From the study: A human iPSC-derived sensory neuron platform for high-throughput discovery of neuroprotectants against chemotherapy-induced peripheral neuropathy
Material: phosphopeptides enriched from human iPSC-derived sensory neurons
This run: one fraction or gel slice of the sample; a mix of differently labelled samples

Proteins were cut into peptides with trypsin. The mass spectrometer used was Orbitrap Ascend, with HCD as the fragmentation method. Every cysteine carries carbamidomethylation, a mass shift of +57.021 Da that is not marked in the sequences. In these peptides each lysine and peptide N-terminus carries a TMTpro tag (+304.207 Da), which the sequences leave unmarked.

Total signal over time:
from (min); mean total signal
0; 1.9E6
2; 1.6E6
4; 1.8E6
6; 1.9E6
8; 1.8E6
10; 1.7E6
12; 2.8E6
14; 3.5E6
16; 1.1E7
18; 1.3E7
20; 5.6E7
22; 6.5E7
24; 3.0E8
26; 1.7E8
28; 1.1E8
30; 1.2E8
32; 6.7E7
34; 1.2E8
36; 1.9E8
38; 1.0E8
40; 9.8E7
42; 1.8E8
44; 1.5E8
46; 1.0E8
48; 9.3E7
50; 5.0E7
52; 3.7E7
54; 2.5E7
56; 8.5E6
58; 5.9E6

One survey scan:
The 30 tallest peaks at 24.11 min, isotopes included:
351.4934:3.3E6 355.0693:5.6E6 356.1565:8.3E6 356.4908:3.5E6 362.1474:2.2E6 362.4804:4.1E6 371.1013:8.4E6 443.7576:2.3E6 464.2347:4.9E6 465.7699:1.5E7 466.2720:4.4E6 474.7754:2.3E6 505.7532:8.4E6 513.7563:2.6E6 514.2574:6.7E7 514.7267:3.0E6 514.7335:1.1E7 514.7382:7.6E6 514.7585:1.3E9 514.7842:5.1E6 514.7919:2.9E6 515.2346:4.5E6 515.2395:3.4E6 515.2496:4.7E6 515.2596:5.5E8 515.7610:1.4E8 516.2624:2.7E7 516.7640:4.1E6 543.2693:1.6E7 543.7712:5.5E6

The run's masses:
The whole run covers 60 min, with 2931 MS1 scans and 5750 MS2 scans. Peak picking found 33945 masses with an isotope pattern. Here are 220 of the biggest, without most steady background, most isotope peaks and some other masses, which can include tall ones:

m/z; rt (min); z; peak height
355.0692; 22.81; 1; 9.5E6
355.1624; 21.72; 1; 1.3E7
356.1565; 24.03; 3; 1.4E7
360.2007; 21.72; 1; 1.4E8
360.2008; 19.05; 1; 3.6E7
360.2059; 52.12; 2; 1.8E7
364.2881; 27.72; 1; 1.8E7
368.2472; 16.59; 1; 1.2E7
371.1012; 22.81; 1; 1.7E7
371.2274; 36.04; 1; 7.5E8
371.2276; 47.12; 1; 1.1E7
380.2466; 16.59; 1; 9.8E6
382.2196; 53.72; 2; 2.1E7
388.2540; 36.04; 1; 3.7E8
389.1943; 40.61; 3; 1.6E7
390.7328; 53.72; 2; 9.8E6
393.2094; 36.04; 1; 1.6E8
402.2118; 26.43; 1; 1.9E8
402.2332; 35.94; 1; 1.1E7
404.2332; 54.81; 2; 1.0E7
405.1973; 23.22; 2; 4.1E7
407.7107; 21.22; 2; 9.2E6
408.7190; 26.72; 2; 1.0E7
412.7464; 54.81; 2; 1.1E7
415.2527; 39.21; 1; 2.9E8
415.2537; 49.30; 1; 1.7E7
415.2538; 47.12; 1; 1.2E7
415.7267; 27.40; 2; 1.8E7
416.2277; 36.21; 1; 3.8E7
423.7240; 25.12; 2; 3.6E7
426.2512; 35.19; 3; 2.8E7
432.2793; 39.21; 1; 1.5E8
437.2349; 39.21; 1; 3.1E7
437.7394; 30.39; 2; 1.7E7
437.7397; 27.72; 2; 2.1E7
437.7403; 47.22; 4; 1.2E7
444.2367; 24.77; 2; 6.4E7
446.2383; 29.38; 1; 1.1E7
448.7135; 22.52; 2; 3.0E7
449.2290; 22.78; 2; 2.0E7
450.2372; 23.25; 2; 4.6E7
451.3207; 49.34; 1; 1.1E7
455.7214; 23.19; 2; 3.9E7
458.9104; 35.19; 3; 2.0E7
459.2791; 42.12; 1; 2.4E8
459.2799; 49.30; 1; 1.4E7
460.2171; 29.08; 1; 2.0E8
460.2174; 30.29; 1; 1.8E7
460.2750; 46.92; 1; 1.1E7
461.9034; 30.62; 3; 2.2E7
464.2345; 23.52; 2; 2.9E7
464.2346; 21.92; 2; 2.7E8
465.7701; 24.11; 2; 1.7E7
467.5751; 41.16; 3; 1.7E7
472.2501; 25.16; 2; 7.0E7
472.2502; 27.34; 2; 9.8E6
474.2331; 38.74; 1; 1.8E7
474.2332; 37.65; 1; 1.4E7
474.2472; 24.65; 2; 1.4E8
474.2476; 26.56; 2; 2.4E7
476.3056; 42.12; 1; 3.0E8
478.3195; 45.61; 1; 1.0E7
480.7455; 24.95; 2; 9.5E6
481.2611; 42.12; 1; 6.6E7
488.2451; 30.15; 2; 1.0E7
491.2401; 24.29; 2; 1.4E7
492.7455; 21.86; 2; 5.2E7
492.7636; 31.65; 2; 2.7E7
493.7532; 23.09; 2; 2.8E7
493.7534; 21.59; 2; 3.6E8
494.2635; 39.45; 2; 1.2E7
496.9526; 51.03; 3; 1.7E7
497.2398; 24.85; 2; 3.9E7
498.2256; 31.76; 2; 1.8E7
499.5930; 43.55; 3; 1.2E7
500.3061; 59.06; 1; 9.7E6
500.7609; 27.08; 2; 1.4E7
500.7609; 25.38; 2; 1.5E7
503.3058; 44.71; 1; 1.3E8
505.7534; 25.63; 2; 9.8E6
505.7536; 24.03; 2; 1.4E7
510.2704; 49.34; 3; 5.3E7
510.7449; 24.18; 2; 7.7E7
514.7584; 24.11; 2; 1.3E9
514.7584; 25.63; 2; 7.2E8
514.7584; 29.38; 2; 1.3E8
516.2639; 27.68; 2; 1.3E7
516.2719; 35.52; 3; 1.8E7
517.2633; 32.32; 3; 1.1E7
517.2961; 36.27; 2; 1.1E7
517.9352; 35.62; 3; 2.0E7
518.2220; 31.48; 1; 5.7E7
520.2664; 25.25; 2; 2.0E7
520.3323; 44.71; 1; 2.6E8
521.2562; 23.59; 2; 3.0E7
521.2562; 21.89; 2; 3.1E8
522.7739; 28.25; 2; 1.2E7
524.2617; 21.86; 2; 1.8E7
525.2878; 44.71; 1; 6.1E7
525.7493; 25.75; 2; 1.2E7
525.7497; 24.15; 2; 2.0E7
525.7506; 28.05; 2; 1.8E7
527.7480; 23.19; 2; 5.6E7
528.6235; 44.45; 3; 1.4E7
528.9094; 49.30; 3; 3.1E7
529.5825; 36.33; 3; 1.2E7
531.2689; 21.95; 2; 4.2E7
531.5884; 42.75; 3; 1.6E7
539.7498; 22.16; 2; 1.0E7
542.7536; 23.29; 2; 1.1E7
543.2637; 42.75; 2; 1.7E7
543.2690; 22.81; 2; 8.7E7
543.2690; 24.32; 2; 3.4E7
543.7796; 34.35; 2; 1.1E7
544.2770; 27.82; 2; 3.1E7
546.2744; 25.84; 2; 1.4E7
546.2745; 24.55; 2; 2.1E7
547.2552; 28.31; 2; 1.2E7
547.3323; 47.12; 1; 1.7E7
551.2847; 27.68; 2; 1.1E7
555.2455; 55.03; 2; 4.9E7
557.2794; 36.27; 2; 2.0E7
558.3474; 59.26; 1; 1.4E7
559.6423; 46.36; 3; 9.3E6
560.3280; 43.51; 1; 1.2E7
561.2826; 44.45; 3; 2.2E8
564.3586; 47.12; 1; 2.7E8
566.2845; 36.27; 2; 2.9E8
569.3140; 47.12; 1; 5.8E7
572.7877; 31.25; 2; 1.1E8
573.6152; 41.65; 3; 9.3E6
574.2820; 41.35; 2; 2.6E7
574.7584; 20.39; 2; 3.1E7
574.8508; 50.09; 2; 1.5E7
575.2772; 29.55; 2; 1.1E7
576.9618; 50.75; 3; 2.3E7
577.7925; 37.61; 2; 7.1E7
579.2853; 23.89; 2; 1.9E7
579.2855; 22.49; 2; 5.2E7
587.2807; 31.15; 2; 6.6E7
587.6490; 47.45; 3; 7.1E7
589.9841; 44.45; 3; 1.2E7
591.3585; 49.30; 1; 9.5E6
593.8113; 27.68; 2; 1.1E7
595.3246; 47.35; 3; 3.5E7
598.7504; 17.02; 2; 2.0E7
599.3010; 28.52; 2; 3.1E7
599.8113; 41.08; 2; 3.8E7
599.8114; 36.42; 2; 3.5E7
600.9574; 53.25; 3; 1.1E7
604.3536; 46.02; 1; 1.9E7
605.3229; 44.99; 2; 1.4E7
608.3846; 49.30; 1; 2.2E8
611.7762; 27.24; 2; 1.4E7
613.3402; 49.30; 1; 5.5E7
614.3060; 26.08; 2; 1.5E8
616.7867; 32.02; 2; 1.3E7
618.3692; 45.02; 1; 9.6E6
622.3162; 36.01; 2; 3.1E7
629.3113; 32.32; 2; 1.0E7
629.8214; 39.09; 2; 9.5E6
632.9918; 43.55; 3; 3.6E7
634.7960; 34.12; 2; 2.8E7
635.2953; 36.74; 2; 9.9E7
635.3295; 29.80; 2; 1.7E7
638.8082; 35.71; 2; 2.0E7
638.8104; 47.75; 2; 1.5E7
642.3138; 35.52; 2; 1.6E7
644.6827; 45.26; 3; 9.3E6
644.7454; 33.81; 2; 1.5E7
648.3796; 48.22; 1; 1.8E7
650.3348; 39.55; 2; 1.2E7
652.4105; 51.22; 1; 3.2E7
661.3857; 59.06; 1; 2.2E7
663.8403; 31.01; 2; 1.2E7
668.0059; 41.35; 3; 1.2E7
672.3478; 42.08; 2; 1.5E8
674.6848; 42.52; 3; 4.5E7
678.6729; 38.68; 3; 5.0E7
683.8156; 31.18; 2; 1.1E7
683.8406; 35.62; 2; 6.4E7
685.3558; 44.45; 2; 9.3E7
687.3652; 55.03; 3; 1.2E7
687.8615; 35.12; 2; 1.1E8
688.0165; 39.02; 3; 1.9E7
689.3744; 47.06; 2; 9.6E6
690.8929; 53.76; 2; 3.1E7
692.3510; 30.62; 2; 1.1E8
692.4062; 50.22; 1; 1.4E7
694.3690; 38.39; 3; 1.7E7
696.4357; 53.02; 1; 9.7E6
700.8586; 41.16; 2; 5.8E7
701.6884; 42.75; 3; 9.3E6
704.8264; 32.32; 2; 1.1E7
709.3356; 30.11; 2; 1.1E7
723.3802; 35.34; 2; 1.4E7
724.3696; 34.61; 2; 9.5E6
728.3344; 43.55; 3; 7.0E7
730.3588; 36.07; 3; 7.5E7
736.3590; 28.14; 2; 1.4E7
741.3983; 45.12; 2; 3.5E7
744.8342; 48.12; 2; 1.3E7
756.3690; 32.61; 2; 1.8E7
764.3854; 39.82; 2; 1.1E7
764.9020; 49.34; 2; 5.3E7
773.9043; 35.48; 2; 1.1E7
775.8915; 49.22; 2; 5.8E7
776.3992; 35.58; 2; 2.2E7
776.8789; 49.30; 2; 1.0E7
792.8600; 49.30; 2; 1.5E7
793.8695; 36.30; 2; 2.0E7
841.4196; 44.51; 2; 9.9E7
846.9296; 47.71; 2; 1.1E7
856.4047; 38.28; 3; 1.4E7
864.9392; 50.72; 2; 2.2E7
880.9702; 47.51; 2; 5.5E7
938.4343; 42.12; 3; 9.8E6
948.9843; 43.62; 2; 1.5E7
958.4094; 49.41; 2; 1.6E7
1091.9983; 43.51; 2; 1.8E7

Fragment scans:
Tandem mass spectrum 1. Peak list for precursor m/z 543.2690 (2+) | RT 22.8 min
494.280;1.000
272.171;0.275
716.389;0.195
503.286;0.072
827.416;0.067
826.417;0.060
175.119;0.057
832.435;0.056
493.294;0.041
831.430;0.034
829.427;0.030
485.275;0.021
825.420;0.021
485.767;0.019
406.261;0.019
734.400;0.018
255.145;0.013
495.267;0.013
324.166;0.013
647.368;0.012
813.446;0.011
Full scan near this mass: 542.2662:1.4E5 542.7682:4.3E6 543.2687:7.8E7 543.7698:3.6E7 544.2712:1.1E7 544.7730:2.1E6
Interpretation: TSPGS(ph)PR, probability 99%
From: Coiled-coil domain-containing protein 86 (CCDC86, Q9H6F5) (or a close relative)
Identified fragments:
- y(1), 175.119
- y(2), 272.171
- b(1), 406.261
- b(2), 493.294
- b(4), 647.368
- y(2)-NH3, 255.145
- y(5)-H3PO4, 495.267
- b(5)-H3PO4, 716.389
- b(6)-H3PO4, 813.446
- precursor-H3PO4++, 494.280

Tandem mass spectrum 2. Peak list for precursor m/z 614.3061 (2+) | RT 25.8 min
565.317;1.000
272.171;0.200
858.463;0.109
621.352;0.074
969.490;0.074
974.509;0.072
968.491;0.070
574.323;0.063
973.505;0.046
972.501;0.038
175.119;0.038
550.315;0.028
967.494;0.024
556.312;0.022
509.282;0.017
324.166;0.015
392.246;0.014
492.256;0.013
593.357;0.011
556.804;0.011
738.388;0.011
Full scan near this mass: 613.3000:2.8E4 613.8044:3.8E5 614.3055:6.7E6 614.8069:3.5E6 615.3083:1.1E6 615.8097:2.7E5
Interpretation: SASAPAS(ph)PR, probability 99%
From: Catenin delta-2 (CTNND2, Q9UQB3)
Identified fragments:
- y(1), 175.119
- y(2), 272.171
- b(1), 392.246
- b(3), 550.315
- b(4), 621.352
- y(5)-H3PO4, 509.282
- y(8)-H3PO4, 738.388
- b(7)-H3PO4, 858.463
- a(4), 593.357
- precursor-H3PO4++, 565.317

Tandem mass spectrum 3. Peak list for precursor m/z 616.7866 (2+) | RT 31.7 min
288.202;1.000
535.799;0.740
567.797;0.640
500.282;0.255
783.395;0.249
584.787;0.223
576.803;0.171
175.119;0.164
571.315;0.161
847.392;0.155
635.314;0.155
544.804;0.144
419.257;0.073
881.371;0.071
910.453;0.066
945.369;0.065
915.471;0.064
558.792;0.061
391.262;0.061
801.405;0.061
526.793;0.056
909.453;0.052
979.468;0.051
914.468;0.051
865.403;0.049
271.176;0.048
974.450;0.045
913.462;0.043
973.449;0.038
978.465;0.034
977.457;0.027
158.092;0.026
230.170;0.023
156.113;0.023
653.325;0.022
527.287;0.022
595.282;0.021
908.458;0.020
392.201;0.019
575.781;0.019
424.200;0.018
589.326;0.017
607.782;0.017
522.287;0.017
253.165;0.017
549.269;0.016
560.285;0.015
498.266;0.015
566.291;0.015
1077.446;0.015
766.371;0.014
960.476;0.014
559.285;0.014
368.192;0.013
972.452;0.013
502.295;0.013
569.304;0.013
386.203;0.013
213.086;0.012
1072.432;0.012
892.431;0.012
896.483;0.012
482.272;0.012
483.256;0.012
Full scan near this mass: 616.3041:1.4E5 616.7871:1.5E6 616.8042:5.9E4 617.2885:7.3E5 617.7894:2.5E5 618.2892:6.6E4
Interpretation: NM(ox)S(ph)PDLR, probability 99%
From: Gamma-adducin (ADD3, Q9UEY8)
Identified fragments:
- y(1), 175.119
- y(2), 288.202
- y(4), 500.282
- b(1), 419.257
- b(2), 566.291
- b(5), 945.369
- y(1)-NH3, 158.092
- y(2)-NH3, 271.176
- y(3)-NH3, 386.203
- y(4)-H2O, 482.272
- y(4)-NH3, 483.256
- y(5)-H3PO4, 569.304
- b(2)-CH4SO, 502.295
- b(2)-NH3, 549.269
- b(3)-H3PO4, 635.314
- b(5)-H3PO4, 847.392
- b(5)-CH4SO, 881.371
- b(6)-H3PO4, 960.476
- a(1), 391.262
- precursor-H3PO4++, 567.797
- precursor-CH4SO++, 584.787
- precursor-H2O++, 607.782
- int(PD), 213.086

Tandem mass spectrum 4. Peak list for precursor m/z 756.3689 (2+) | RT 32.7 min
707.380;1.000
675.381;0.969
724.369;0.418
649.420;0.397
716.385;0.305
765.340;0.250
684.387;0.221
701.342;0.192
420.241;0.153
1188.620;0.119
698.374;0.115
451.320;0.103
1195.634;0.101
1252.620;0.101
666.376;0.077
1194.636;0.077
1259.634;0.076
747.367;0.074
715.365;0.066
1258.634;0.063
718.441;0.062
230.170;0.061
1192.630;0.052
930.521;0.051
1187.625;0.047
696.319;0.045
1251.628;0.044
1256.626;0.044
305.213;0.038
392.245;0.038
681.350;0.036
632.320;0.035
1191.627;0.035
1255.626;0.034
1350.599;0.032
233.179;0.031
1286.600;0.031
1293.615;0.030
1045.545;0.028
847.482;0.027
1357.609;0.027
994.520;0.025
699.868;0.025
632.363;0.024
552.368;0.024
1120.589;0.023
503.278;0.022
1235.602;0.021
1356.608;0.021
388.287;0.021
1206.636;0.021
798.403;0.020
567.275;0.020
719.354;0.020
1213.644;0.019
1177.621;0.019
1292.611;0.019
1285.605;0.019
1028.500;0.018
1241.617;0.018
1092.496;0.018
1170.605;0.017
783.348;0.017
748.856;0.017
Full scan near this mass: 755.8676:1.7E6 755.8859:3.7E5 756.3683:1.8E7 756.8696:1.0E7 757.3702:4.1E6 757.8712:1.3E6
Interpretation: DM(ox)ES(ph)PTK, probability 99%
From: Microtubule-associated protein 4 (MAP4, P27816)
Identified fragments:
- y(1), 451.320
- y(2), 552.368
- y(3), 649.420
- y(6), 1092.496
- b(1), 420.241
- b(2), 567.275
- b(3), 696.319
- y(4)-H3PO4, 718.441
- y(4)-H2O, 798.403
- y(5)-H3PO4, 847.482
- y(6)-H3PO4, 994.520
- y(6)-CH4SO, 1028.500
- b(2)-CH4SO, 503.278
- b(3)-CH4SO, 632.320
- b(4)-H3PO4, 765.340
- a(1), 392.245
- precursor-H3PO4++, 707.380
- precursor-CH4SO++, 724.369
- precursor-H2O++, 747.367
- intact tag, 305.213

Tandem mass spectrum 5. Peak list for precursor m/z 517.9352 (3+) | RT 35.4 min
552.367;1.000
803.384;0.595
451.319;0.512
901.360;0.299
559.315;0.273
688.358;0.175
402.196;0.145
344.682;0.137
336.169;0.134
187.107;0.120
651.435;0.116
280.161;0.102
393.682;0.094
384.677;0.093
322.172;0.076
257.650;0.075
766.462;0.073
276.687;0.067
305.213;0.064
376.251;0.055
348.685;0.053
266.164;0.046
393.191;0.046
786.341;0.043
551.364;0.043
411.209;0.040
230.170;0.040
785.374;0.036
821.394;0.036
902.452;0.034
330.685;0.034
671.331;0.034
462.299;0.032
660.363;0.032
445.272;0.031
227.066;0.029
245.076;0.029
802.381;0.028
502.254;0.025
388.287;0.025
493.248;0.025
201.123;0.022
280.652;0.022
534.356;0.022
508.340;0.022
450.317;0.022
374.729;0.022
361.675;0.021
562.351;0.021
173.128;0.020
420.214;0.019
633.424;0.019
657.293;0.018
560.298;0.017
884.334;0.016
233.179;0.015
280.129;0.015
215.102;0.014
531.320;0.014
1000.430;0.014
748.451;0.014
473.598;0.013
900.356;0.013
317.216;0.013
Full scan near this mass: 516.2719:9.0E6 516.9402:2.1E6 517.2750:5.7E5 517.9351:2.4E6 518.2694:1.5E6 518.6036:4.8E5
Interpretation: AS(ph)NEDVTK, probability 99%
From: PC4 and SFRS1-interacting protein (PSIP1, O75475)
Identified fragments:
- y(1), 451.319
- y(2), 552.367
- y(2)++, 276.687
- y(3), 651.435
- y(4), 766.462
- b(1), 376.251
- b(3), 657.293
- b(4), 786.341
- b(5), 901.360
- b(6), 1000.430
- y(2)-H2O, 534.356
- y(3)-H2O, 633.424
- y(3)-H2O++, 317.216
- y(4)-H2O, 748.451
- y(4)-H2O++, 374.729
- b(2)-H3PO4, 445.272
- b(3)-H3PO4, 559.315
- b(4)-H3PO4, 688.358
- b(5)-H3PO4, 803.384
- b(5)-NH3, 884.334
- b(6)-H3PO4, 902.452
- int(VT-CO), 173.128
- int(DV-CO), 187.107
- int(VT), 201.123
- int(DV), 215.102
- int(ED-H2O), 227.066
- int(ED), 245.076
- intact tag, 305.213

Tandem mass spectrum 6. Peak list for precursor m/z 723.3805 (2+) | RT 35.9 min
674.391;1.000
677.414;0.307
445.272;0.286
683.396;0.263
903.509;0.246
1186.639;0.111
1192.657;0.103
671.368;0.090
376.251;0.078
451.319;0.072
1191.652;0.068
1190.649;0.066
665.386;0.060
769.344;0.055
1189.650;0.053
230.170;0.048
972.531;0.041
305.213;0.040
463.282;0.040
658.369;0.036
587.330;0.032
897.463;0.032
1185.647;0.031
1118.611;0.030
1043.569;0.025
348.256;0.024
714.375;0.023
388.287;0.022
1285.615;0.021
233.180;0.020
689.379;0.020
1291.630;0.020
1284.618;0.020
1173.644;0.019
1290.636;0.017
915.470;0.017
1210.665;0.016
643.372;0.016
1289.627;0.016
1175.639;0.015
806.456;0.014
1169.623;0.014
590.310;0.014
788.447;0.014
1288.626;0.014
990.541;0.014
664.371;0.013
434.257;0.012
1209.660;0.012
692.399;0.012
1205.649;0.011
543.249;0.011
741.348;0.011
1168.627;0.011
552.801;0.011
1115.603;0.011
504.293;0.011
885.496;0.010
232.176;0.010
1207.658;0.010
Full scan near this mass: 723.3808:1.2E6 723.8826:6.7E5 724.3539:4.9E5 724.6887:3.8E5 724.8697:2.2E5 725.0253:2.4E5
Interpretation: AS(ph)PEPEK, probability 99%
From: MYND-type zinc finger-containing chromatin reader ZMYND8 (ZMYND8, Q9ULU4)
Identified fragments:
- y(1), 451.319
- y(3), 677.414
- y(4), 806.456
- y(5), 903.509
- b(1), 376.251
- b(2), 543.249
- b(4), 769.344
- y(4)-H2O, 788.447
- y(5)-H2O, 885.496
- y(6)-H3PO4, 972.531
- b(2)-H3PO4, 445.272
- b(4)-H3PO4, 671.368
- b(6)-H3PO4, 897.463
- a(1), 348.256
- a(4), 741.348
- precursor-H3PO4++, 674.391
- precursor-H2O++, 714.375
- intact tag, 305.213

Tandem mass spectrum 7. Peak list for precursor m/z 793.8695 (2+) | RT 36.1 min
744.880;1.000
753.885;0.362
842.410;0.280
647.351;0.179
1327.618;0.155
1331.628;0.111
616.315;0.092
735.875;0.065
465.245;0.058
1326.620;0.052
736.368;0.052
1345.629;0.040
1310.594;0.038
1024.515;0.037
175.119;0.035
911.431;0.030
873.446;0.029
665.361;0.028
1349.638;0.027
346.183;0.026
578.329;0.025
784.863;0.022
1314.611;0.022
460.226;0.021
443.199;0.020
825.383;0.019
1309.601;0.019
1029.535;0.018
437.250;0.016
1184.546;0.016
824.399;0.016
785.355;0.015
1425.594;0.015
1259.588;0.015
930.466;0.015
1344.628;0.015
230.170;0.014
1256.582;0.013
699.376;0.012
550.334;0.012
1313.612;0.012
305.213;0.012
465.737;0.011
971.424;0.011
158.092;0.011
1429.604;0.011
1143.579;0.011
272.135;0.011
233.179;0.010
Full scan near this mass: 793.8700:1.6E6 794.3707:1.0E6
Interpretation: CIS(ph)PEGVNGNR, probability 99%
From: Serine/threonine-protein kinase DCLK2 (DCLK2, Q8N568)
Identified fragments:
- y(1), 175.119
- y(3), 346.183
- y(4), 460.226
- y(6), 616.315
- y(8), 842.410
- b(1), 465.245
- b(2), 578.329
- b(5), 971.424
- y(1)-NH3, 158.092
- y(2)-NH3, 272.135
- y(4)-NH3, 443.199
- y(8)-H2O, 824.399
- y(8)-NH3, 825.383
- y(9)-H3PO4, 911.431
- y(10)-H3PO4, 1024.515
- b(3)-H3PO4, 647.351
- b(5)-H3PO4, 873.446
- b(6)-H3PO4, 930.466
- b(7)-H3PO4, 1029.535
- b(8)-H3PO4, 1143.579
- a(1), 437.250
- a(2), 550.334
- precursor-H3PO4++, 744.880
- precursor-H2O++, 784.863
- precursor-NH3++, 785.355
- intact tag, 305.213

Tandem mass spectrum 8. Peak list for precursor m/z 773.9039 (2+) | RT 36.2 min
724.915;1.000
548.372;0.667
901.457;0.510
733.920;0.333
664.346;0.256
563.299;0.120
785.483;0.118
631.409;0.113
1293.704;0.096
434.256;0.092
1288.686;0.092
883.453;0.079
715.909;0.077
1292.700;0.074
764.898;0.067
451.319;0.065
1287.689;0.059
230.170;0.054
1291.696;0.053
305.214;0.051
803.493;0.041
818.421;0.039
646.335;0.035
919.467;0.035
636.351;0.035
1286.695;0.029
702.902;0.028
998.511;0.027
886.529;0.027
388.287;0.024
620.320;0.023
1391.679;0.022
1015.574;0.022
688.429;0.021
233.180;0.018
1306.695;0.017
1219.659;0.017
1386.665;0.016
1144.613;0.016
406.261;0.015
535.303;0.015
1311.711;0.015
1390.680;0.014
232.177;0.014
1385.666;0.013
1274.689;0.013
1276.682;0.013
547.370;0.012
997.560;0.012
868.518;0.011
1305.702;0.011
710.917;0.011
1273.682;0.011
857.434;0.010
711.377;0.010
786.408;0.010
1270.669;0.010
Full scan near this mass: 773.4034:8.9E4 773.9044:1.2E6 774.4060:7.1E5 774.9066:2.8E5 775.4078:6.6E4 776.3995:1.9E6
Interpretation: EETPGT(ph)PK, probability 99%
From: Translocation protein SEC62 (SEC62, Q99442)
Identified fragments:
- y(1), 451.319
- y(2), 548.372
- y(4), 786.408
- y(5), 883.453
- b(1), 434.256
- b(2), 563.299
- b(3), 664.346
- b(5), 818.421
- y(3)-H3PO4, 631.409
- y(3)-H2O, 711.377
- y(4)-H3PO4, 688.429
- y(5)-H3PO4, 785.483
- y(6)-H3PO4, 886.529
- y(7)-H3PO4, 1015.574
- b(3)-H2O, 646.335
- b(6)-H3PO4, 901.457
- b(7)-H3PO4, 998.511
- a(1), 406.261
- a(2), 535.303
- a(3), 636.351
- precursor-H3PO4++, 724.915
- precursor-H2O++, 764.898
- intact tag, 305.214

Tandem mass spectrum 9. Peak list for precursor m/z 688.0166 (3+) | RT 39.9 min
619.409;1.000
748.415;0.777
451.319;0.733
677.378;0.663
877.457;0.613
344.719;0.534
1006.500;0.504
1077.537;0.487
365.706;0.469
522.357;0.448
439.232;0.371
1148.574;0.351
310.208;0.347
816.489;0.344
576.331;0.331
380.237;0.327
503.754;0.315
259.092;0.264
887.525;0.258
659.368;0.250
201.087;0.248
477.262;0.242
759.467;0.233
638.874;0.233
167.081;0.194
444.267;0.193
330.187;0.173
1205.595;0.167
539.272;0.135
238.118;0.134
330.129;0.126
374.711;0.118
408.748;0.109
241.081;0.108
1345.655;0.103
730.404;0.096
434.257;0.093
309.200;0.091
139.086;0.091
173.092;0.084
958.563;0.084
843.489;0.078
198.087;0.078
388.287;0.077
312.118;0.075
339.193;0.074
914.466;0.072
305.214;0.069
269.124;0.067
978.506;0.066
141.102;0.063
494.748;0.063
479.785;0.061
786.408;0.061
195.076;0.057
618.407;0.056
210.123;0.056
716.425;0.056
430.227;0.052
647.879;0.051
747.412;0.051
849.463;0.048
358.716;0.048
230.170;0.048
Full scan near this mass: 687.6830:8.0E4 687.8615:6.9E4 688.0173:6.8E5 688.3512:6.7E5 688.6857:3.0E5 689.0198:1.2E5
Interpretation: GDVTAEEAAGAS(ph)PAK, probability 99%
From: MARCKS-related protein (MARCKSL1, P49006)
Identified fragments:
- y(1), 451.319
- y(2), 522.357
- y(3), 619.409
- y(3)++, 310.208
- y(4), 786.408
- y(6), 914.466
- b(2), 477.262
- b(3), 576.331
- b(4), 677.378
- b(5), 748.415
- b(6), 877.457
- b(7), 1006.500
- b(8), 1077.537
- b(9), 1148.574
- b(10), 1205.595
- y(4)-H3PO4++, 344.719
- y(5)-H3PO4, 759.467
- y(5)-H3PO4++, 380.237
- y(6)-H3PO4, 816.489
- y(6)-H3PO4++, 408.748
- y(7)-H3PO4, 887.525
- y(7)-H3PO4++, 444.267
- y(8)-H3PO4, 958.563
- y(8)-H3PO4++, 479.785
- b(4)-H2O, 659.368
- b(5)-H2O, 730.404
- b(12)-H3PO4, 1345.655
- a(6), 849.463
- a(7), 978.506
- int(TA), 173.092
- int(AE), 201.087
- int(EE-H2O), 241.081
- int(EE), 259.092
- int(AEE-H2O), 312.118
- int(AEE), 330.129
- intact tag, 305.214

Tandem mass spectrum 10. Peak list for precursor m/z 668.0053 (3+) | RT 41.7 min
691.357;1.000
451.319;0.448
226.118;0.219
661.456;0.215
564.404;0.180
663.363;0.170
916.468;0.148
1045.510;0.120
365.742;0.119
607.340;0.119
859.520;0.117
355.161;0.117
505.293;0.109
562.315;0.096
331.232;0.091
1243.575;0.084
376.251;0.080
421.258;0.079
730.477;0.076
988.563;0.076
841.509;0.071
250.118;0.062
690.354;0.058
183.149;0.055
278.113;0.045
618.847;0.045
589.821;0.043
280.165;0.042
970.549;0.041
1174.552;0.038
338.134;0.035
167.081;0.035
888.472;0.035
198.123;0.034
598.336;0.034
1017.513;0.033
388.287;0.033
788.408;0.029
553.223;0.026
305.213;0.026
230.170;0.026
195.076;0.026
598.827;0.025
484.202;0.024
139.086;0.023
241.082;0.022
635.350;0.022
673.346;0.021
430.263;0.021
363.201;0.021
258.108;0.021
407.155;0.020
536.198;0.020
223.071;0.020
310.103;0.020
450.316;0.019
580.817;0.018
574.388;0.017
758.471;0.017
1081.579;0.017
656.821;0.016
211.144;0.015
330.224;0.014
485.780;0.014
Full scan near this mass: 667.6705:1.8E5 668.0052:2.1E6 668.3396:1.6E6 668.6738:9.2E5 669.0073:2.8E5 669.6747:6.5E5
Interpretation: AEGEPQEES(ph)PLK, probability 99%
From: Bcl-2-associated transcription factor 1 (BCLAF1, Q9NYF8)
Identified fragments:
- y(1), 451.319
- y(2), 564.404
- y(3), 661.456
- y(3)++, 331.232
- b(1), 376.251
- b(2), 505.293
- b(3), 562.315
- b(4), 691.357
- b(5), 788.408
- b(6), 916.468
- b(7), 1045.510
- b(8), 1174.552
- y(4)-H3PO4, 730.477
- y(4)-H3PO4++, 365.742
- y(5)-H3PO4, 859.520
- y(5)-H3PO4++, 430.263
- y(6)-H3PO4, 988.563
- y(8)-H3PO4++, 607.340
- b(4)-H2O, 673.346
- b(9)-H3PO4, 1243.575
- a(4), 663.363
- a(6), 888.472
- a(7), 1017.513
- precursor-H3PO4+++, 635.350
- int(PL-CO), 183.149
- int(PQ-CO), 198.123
- int(PL), 211.144
- int(PQ), 226.118
- int(QE), 258.108
- int(EPQ), 355.161
- int(EPQE), 484.202
- intact tag, 305.213

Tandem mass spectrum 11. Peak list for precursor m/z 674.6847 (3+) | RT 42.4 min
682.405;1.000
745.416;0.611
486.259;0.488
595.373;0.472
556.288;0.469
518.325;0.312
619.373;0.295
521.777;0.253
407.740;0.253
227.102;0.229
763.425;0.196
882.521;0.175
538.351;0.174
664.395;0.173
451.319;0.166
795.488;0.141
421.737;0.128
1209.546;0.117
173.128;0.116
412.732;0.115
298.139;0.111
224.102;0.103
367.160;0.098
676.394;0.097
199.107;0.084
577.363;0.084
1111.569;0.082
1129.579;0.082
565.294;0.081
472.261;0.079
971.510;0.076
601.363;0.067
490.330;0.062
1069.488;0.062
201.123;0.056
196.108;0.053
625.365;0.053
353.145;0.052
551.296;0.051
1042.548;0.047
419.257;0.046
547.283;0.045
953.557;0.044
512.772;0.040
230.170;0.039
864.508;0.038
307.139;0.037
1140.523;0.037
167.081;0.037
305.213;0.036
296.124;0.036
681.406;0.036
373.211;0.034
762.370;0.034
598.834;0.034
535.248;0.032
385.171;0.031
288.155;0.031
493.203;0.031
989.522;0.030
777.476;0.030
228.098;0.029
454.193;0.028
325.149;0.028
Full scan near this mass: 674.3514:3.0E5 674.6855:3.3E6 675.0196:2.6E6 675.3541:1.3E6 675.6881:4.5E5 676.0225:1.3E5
Interpretation: GGVTGS(ph)PEASISGSK, probability 99%
From: Neuroblast differentiation-associated protein AHNAK (AHNAK, Q09666)
Identified fragments:
- y(1), 451.319
- y(2), 538.351
- y(3), 595.373
- y(4), 682.405
- y(5), 795.488
- y(6), 882.521
- y(7), 953.557
- b(2), 419.257
- b(3), 518.325
- b(4), 619.373
- b(5), 676.394
- b(8), 1069.488
- b(9), 1140.523
- y(3)-H2O, 577.363
- y(4)-H2O, 664.395
- y(5)-H2O, 777.476
- y(6)-H2O, 864.508
- b(4)-H2O, 601.363
- b(6)-H3PO4, 745.416
- b(8)-H3PO4, 971.510
- b(9)-H3PO4, 1042.548
- b(10)-H3PO4, 1129.579
- b(10)-H2O, 1209.546
- a(3), 490.330
- int(VT-CO), 173.128
- int(PE-CO), 199.107
- int(VT), 201.123
- int(PE), 227.102
- int(SIS), 288.155
- int(PEA), 298.139
- int(PEAS), 385.171
- intact tag, 305.213

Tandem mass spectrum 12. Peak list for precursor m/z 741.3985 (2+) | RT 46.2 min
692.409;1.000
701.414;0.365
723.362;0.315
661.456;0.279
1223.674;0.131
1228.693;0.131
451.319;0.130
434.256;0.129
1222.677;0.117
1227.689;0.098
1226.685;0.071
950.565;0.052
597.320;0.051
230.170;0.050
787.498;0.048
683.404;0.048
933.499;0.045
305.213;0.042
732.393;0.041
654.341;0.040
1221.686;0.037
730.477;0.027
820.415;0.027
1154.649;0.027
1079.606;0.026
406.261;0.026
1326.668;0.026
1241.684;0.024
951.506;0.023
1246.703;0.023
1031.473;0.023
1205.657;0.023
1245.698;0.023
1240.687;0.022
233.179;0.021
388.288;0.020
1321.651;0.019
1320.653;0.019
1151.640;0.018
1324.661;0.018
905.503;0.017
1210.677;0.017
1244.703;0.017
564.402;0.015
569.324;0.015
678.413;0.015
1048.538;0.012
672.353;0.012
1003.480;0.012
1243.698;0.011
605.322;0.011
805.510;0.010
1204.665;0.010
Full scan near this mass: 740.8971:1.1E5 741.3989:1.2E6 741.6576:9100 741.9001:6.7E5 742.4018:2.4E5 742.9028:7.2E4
Interpretation: EYGS(ph)PLK, probability 99%
From: Cyclin-dependent kinase 11A (CDK11A, Q9UQ88) (or a close relative)
Identified fragments:
- y(1), 451.319
- y(2), 564.402
- y(3), 661.456
- y(6), 1048.538
- b(1), 434.256
- b(2), 597.320
- b(3), 654.341
- b(6), 1031.473
- y(4)-H3PO4, 730.477
- y(5)-H3PO4, 787.498
- y(6)-H3PO4, 950.565
- b(4)-H3PO4, 723.362
- b(5)-H3PO4, 820.415
- b(6)-H3PO4, 933.499
- a(1), 406.261
- a(2), 569.324
- a(6), 1003.480
- precursor-H3PO4++, 692.409
- precursor-H2O++, 732.393
- intact tag, 305.213

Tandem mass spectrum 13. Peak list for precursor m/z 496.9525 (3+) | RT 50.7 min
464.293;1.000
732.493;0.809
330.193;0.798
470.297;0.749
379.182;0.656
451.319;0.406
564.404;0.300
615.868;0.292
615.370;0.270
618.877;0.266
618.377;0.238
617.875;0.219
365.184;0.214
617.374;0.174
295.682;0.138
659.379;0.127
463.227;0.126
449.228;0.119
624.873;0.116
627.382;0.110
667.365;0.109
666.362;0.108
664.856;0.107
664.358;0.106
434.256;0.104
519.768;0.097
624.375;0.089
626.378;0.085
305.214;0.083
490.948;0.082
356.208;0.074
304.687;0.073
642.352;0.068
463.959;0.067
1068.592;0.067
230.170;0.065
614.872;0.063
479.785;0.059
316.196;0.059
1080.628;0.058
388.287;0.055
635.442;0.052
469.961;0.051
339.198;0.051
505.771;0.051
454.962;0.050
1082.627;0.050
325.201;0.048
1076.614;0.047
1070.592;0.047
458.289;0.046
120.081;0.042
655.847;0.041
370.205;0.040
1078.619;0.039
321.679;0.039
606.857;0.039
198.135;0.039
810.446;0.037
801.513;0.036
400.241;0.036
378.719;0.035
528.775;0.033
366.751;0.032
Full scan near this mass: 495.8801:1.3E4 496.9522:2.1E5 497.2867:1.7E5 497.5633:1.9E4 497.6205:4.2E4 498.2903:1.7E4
Interpretation: ERS(ph)PALK, probability 99%
From: Thyroid hormone receptor-associated protein 3 (THRAP3, Q9Y2W1)
Identified fragments:
- y(1), 451.319
- y(2), 564.404
- y(3), 635.442
- y(4), 732.493
- y(4)++, 366.751
- b(1), 434.256
- b(2)++, 295.682
- b(3)++, 379.182
- b(5)++, 463.227
- b(6)++, 519.768
- y(5)-H3PO4, 801.513
- b(3)-H3PO4, 659.379
- b(3)-H3PO4++, 330.193
- b(4)-H3PO4++, 378.719
- precursor-H3PO4+++, 464.293
- precursor-H2O+++, 490.948
- intact tag, 305.214

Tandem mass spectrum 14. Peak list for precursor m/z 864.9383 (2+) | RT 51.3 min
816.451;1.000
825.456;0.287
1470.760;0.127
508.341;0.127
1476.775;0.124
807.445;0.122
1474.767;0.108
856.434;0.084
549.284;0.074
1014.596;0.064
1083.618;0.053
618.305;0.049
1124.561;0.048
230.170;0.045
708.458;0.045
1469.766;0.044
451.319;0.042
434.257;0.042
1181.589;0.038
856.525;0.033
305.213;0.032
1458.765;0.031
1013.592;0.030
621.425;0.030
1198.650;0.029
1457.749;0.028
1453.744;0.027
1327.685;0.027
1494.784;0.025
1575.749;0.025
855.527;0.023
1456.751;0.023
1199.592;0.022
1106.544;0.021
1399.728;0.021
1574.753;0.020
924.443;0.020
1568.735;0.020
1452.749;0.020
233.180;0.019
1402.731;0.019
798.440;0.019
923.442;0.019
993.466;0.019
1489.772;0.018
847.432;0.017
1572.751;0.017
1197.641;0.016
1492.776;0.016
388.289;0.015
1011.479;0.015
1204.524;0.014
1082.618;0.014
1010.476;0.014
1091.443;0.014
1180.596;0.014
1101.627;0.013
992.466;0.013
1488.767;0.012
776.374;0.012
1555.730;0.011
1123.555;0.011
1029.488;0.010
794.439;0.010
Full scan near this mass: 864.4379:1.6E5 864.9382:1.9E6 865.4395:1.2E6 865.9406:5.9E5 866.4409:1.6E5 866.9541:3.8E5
Interpretation: EDS(ph)GTFSLGK, probability 95%
From: Interferon-inducible double-stranded RNA-dependent protein kinase activator A (PRKRA, O75569)
Identified fragments:
- y(1), 451.319
- y(2), 508.341
- y(3), 621.425
- y(4), 708.458
- y(5), 855.527
- y(7), 1013.592
- y(8), 1180.596
- b(1), 434.257
- b(2), 549.284
- y(8)-H3PO4, 1082.618
- y(9)-H3PO4, 1197.641
- b(3)-H3PO4, 618.305
- b(5)-H3PO4, 776.374
- b(6)-H3PO4, 923.442
- b(7)-H3PO4, 1010.476
- b(8)-H3PO4, 1123.555
- precursor-NH3++, 856.434
- intact tag, 305.213
- b(6)-H3PO4 isotope, 924.443
- b(7)-H3PO4 isotope, 1011.479

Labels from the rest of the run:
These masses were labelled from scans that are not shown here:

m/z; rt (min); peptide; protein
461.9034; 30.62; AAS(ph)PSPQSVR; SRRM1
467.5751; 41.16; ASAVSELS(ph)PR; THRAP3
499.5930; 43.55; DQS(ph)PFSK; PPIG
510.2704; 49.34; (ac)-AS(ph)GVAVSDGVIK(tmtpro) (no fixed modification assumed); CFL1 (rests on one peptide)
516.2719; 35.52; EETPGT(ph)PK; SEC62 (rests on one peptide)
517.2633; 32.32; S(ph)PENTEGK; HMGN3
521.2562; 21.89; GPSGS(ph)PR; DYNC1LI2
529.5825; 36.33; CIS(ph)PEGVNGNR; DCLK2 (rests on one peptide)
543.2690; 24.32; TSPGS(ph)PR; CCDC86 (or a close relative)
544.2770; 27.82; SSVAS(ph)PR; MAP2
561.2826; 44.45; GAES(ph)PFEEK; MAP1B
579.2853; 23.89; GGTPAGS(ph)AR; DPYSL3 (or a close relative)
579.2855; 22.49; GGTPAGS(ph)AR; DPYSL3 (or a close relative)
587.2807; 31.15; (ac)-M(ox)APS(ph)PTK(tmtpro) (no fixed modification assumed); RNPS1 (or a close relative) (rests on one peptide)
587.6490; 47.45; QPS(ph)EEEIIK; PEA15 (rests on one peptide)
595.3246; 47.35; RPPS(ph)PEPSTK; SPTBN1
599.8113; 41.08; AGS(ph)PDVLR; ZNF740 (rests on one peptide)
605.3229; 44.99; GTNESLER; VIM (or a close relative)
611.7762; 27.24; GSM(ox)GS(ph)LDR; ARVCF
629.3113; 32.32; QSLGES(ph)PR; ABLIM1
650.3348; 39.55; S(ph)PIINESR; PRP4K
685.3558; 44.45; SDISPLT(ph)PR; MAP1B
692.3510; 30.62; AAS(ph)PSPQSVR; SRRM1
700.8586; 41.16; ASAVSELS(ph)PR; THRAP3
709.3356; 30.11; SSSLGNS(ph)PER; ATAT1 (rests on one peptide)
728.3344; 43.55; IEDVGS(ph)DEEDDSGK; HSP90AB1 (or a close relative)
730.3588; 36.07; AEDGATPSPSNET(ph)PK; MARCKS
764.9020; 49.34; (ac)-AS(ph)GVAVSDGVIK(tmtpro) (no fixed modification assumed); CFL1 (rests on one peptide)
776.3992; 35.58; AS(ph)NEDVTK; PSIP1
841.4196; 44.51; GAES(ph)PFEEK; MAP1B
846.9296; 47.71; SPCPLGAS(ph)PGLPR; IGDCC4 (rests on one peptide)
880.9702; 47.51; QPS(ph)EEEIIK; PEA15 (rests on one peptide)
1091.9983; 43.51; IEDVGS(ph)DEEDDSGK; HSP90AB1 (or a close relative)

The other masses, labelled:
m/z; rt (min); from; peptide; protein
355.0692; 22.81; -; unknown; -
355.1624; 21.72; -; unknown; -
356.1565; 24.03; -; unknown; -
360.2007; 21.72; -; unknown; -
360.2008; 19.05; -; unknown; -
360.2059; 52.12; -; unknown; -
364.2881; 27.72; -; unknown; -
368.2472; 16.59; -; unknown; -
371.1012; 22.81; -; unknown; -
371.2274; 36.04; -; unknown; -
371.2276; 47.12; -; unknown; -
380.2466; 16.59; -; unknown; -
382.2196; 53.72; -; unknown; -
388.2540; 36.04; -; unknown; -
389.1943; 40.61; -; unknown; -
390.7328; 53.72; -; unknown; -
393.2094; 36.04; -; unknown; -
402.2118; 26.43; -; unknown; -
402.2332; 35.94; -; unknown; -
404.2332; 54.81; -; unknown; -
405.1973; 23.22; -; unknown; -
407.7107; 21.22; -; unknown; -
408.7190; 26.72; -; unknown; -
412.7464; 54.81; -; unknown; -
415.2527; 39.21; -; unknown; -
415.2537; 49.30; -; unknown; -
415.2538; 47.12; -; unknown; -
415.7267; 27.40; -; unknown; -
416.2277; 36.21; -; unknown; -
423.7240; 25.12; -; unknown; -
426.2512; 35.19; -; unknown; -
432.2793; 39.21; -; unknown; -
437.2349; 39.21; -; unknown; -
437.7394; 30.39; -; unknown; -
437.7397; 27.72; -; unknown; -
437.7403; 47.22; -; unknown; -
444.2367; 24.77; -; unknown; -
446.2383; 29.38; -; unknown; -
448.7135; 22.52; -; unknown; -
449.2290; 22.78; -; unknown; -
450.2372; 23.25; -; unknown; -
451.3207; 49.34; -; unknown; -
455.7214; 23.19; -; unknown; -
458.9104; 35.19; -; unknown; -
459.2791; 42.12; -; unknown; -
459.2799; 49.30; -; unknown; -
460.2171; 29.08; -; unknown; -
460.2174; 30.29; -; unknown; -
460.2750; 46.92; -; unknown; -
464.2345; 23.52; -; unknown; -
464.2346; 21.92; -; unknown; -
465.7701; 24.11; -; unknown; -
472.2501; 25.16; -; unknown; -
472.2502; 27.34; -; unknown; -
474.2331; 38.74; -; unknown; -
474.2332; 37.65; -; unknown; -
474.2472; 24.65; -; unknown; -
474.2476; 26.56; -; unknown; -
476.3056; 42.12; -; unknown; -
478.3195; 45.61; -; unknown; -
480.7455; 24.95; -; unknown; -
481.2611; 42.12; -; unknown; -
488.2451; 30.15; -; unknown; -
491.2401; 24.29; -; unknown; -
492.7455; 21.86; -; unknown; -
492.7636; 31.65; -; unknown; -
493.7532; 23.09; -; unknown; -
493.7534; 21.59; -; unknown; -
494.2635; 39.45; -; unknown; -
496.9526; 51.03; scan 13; ERS(ph)PALK; THRAP3
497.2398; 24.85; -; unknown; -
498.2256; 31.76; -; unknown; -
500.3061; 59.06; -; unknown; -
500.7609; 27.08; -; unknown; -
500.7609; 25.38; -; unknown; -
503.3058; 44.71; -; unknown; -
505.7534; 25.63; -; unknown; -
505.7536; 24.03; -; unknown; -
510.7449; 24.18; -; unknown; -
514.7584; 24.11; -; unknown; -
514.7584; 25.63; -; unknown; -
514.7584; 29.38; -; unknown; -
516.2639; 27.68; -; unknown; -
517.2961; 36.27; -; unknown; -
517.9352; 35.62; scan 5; AS(ph)NEDVTK; PSIP1
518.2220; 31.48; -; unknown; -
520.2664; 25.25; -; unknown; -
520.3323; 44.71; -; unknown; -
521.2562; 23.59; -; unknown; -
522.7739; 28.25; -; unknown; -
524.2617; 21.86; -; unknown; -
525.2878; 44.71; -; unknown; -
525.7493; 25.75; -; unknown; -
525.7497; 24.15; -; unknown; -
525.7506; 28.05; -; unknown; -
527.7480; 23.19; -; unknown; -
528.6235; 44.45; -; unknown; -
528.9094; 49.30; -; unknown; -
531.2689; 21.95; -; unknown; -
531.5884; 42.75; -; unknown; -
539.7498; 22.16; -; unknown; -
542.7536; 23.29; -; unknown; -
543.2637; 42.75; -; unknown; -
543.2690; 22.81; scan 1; TSPGS(ph)PR; CCDC86 (or a close relative)
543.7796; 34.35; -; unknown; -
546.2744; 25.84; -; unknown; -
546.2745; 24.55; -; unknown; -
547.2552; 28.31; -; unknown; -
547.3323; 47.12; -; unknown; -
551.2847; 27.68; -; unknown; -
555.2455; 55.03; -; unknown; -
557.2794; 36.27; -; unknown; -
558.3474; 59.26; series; probably a PEG-type polymer or detergent, in a series with steps of C2H4O; -
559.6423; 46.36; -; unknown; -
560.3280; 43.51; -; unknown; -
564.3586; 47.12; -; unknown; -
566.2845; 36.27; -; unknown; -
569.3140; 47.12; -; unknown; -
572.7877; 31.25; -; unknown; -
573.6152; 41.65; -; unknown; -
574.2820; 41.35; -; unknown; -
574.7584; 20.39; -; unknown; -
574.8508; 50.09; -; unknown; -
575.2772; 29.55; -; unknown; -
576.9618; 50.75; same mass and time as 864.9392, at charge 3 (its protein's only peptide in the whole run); EDS(ph)GTFSLGK; PRKRA (rests on one peptide)
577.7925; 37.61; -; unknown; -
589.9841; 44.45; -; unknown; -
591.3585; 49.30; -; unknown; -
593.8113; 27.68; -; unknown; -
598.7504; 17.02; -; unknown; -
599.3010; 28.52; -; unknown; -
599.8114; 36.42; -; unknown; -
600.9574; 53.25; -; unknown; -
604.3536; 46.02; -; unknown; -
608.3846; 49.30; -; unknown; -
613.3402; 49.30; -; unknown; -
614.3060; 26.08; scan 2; SASAPAS(ph)PR; CTNND2
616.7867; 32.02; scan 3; NM(ox)S(ph)PDLR; ADD3
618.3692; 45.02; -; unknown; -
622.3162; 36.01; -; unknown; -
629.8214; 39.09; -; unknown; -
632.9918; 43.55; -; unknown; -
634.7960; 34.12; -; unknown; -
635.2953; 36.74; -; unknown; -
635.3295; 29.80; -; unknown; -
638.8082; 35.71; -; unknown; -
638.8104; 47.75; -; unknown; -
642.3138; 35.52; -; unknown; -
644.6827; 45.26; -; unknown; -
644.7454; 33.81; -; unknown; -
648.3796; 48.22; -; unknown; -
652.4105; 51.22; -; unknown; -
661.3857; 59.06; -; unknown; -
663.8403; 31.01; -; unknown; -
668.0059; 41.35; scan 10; AEGEPQEES(ph)PLK; BCLAF1
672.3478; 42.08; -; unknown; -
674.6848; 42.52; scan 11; GGVTGS(ph)PEASISGSK; AHNAK
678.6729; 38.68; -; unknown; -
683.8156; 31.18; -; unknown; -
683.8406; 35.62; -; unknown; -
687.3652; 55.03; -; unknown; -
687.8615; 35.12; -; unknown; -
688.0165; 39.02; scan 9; GDVTAEEAAGAS(ph)PAK; MARCKSL1
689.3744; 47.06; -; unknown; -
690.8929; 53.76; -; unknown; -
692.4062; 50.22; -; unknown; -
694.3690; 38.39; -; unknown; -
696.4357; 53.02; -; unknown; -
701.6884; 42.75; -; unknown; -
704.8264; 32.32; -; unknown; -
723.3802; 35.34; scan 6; AS(ph)PEPEK; ZMYND8
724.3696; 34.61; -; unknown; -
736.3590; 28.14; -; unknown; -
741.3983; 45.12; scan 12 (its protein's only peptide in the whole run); EYGS(ph)PLK; CDK11A (or a close relative) (rests on one peptide)
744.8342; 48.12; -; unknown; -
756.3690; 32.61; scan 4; DM(ox)ES(ph)PTK; MAP4
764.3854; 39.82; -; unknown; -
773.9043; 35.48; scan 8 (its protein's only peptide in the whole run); EETPGT(ph)PK; SEC62 (rests on one peptide)
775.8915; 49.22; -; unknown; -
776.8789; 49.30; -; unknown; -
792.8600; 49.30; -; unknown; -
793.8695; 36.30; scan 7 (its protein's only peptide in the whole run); CIS(ph)PEGVNGNR; DCLK2 (rests on one peptide)
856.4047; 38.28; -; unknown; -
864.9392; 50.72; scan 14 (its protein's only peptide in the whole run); EDS(ph)GTFSLGK; PRKRA (rests on one peptide)
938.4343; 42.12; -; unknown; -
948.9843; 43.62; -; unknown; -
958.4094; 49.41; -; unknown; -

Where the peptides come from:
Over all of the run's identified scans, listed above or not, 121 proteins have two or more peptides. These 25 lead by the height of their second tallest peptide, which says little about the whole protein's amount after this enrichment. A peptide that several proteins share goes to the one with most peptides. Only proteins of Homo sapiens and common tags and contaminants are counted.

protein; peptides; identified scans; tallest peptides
Microtubule-associated protein 1B (MAP1B, P46821); 12; 43; 9.9E7 9.3E7 4.9E6
Microtubule-associated protein 4 (MAP4, P27816); 3; 23; 2.2E8 1.8E7 0
Thyroid hormone receptor-associated protein 3 (THRAP3, Q9Y2W1); 6; 37; 5.8E7 1.7E7 1.7E6
Bcl-2-associated transcription factor 1 (BCLAF1, Q9NYF8); 5; 22; 5.7E7 1.2E7 5.2E6
Serine/arginine repetitive matrix protein 2 (SRRM2, Q9UQ35); 22; 73; 4.5E7 8.5E6 7.7E6
Cdc42 effector protein 4 (CDC42EP4, Q9H3Q1); 3; 8; 1.2E7 6.9E6 0
PC4 and SFRS1-interacting protein (PSIP1, O75475); 2; 11; 2.2E7 6.5E6
Vimentin (VIM, P08670); 6; 28; 1.4E7 5.7E6 4.2E6
Paralemmin-1 (PALM, O75781); 2; 8; 6.2E6 5.3E6
Frizzled-3 (FZD3, Q9NPG1); 2; 10; 7.4E6 4.6E6
Chromosome alignment-maintaining phosphoprotein 1 (CHAMP1, Q96JM3); 3; 7; 7.0E6 4.5E6 0
Myristoylated alanine-rich C-kinase substrate (MARCKS, P29966); 6; 29; 7.5E7 3.2E6 1.9E6
Gamma-adducin (ADD3, Q9UEY8); 3; 11; 1.3E7 3.0E6 0
Serine/threonine-protein kinase PRP4 homolog (PRP4K, Q13523); 3; 7; 1.2E7 2.6E6 2.3E5
Catenin delta-1 (CTNND1, O60716); 4; 6; 8.3E6 2.4E6 0
Neuroblast differentiation-associated protein AHNAK (AHNAK, Q09666); 5; 18; 4.5E7 1.8E6 8.3E5
Endonuclease/exonuclease/phosphatase family domain-containing protein 1 (EEPD1, Q7L9B9); 3; 4; 2.6E6 1.8E6 2.4E5
RNA polymerase-associated protein LEO1 (LEO1, Q8WVC0); 4; 4; 3.4E6 1.7E6 9.5E5
Heterogeneous nuclear ribonucleoprotein M (HNRNPM, P52272); 2; 3; 2.2E6 1.7E6
Protein scribble homolog (SCRIB, Q14160); 5; 7; 2.1E6 1.6E6 1.1E6
Serine/arginine repetitive matrix protein 1 (SRRM1, Q8IYB3); 8; 27; 1.1E8 1.4E6 5.8E5
Microtubule-associated protein 2 (MAP2, P11137); 5; 18; 3.1E7 1.4E6 8.0E5
Protein TANC2 (TANC2, Q9HCD6); 4; 10; 1.7E6 1.2E6 0
Bridge-like lipid transfer protein family member 1 (BLTP1, Q2LD37); 5; 10; 2.7E6 1.1E6 0
Msx2-interacting protein (SPEN, Q96T58); 2; 5; 9.1E6 1.1E6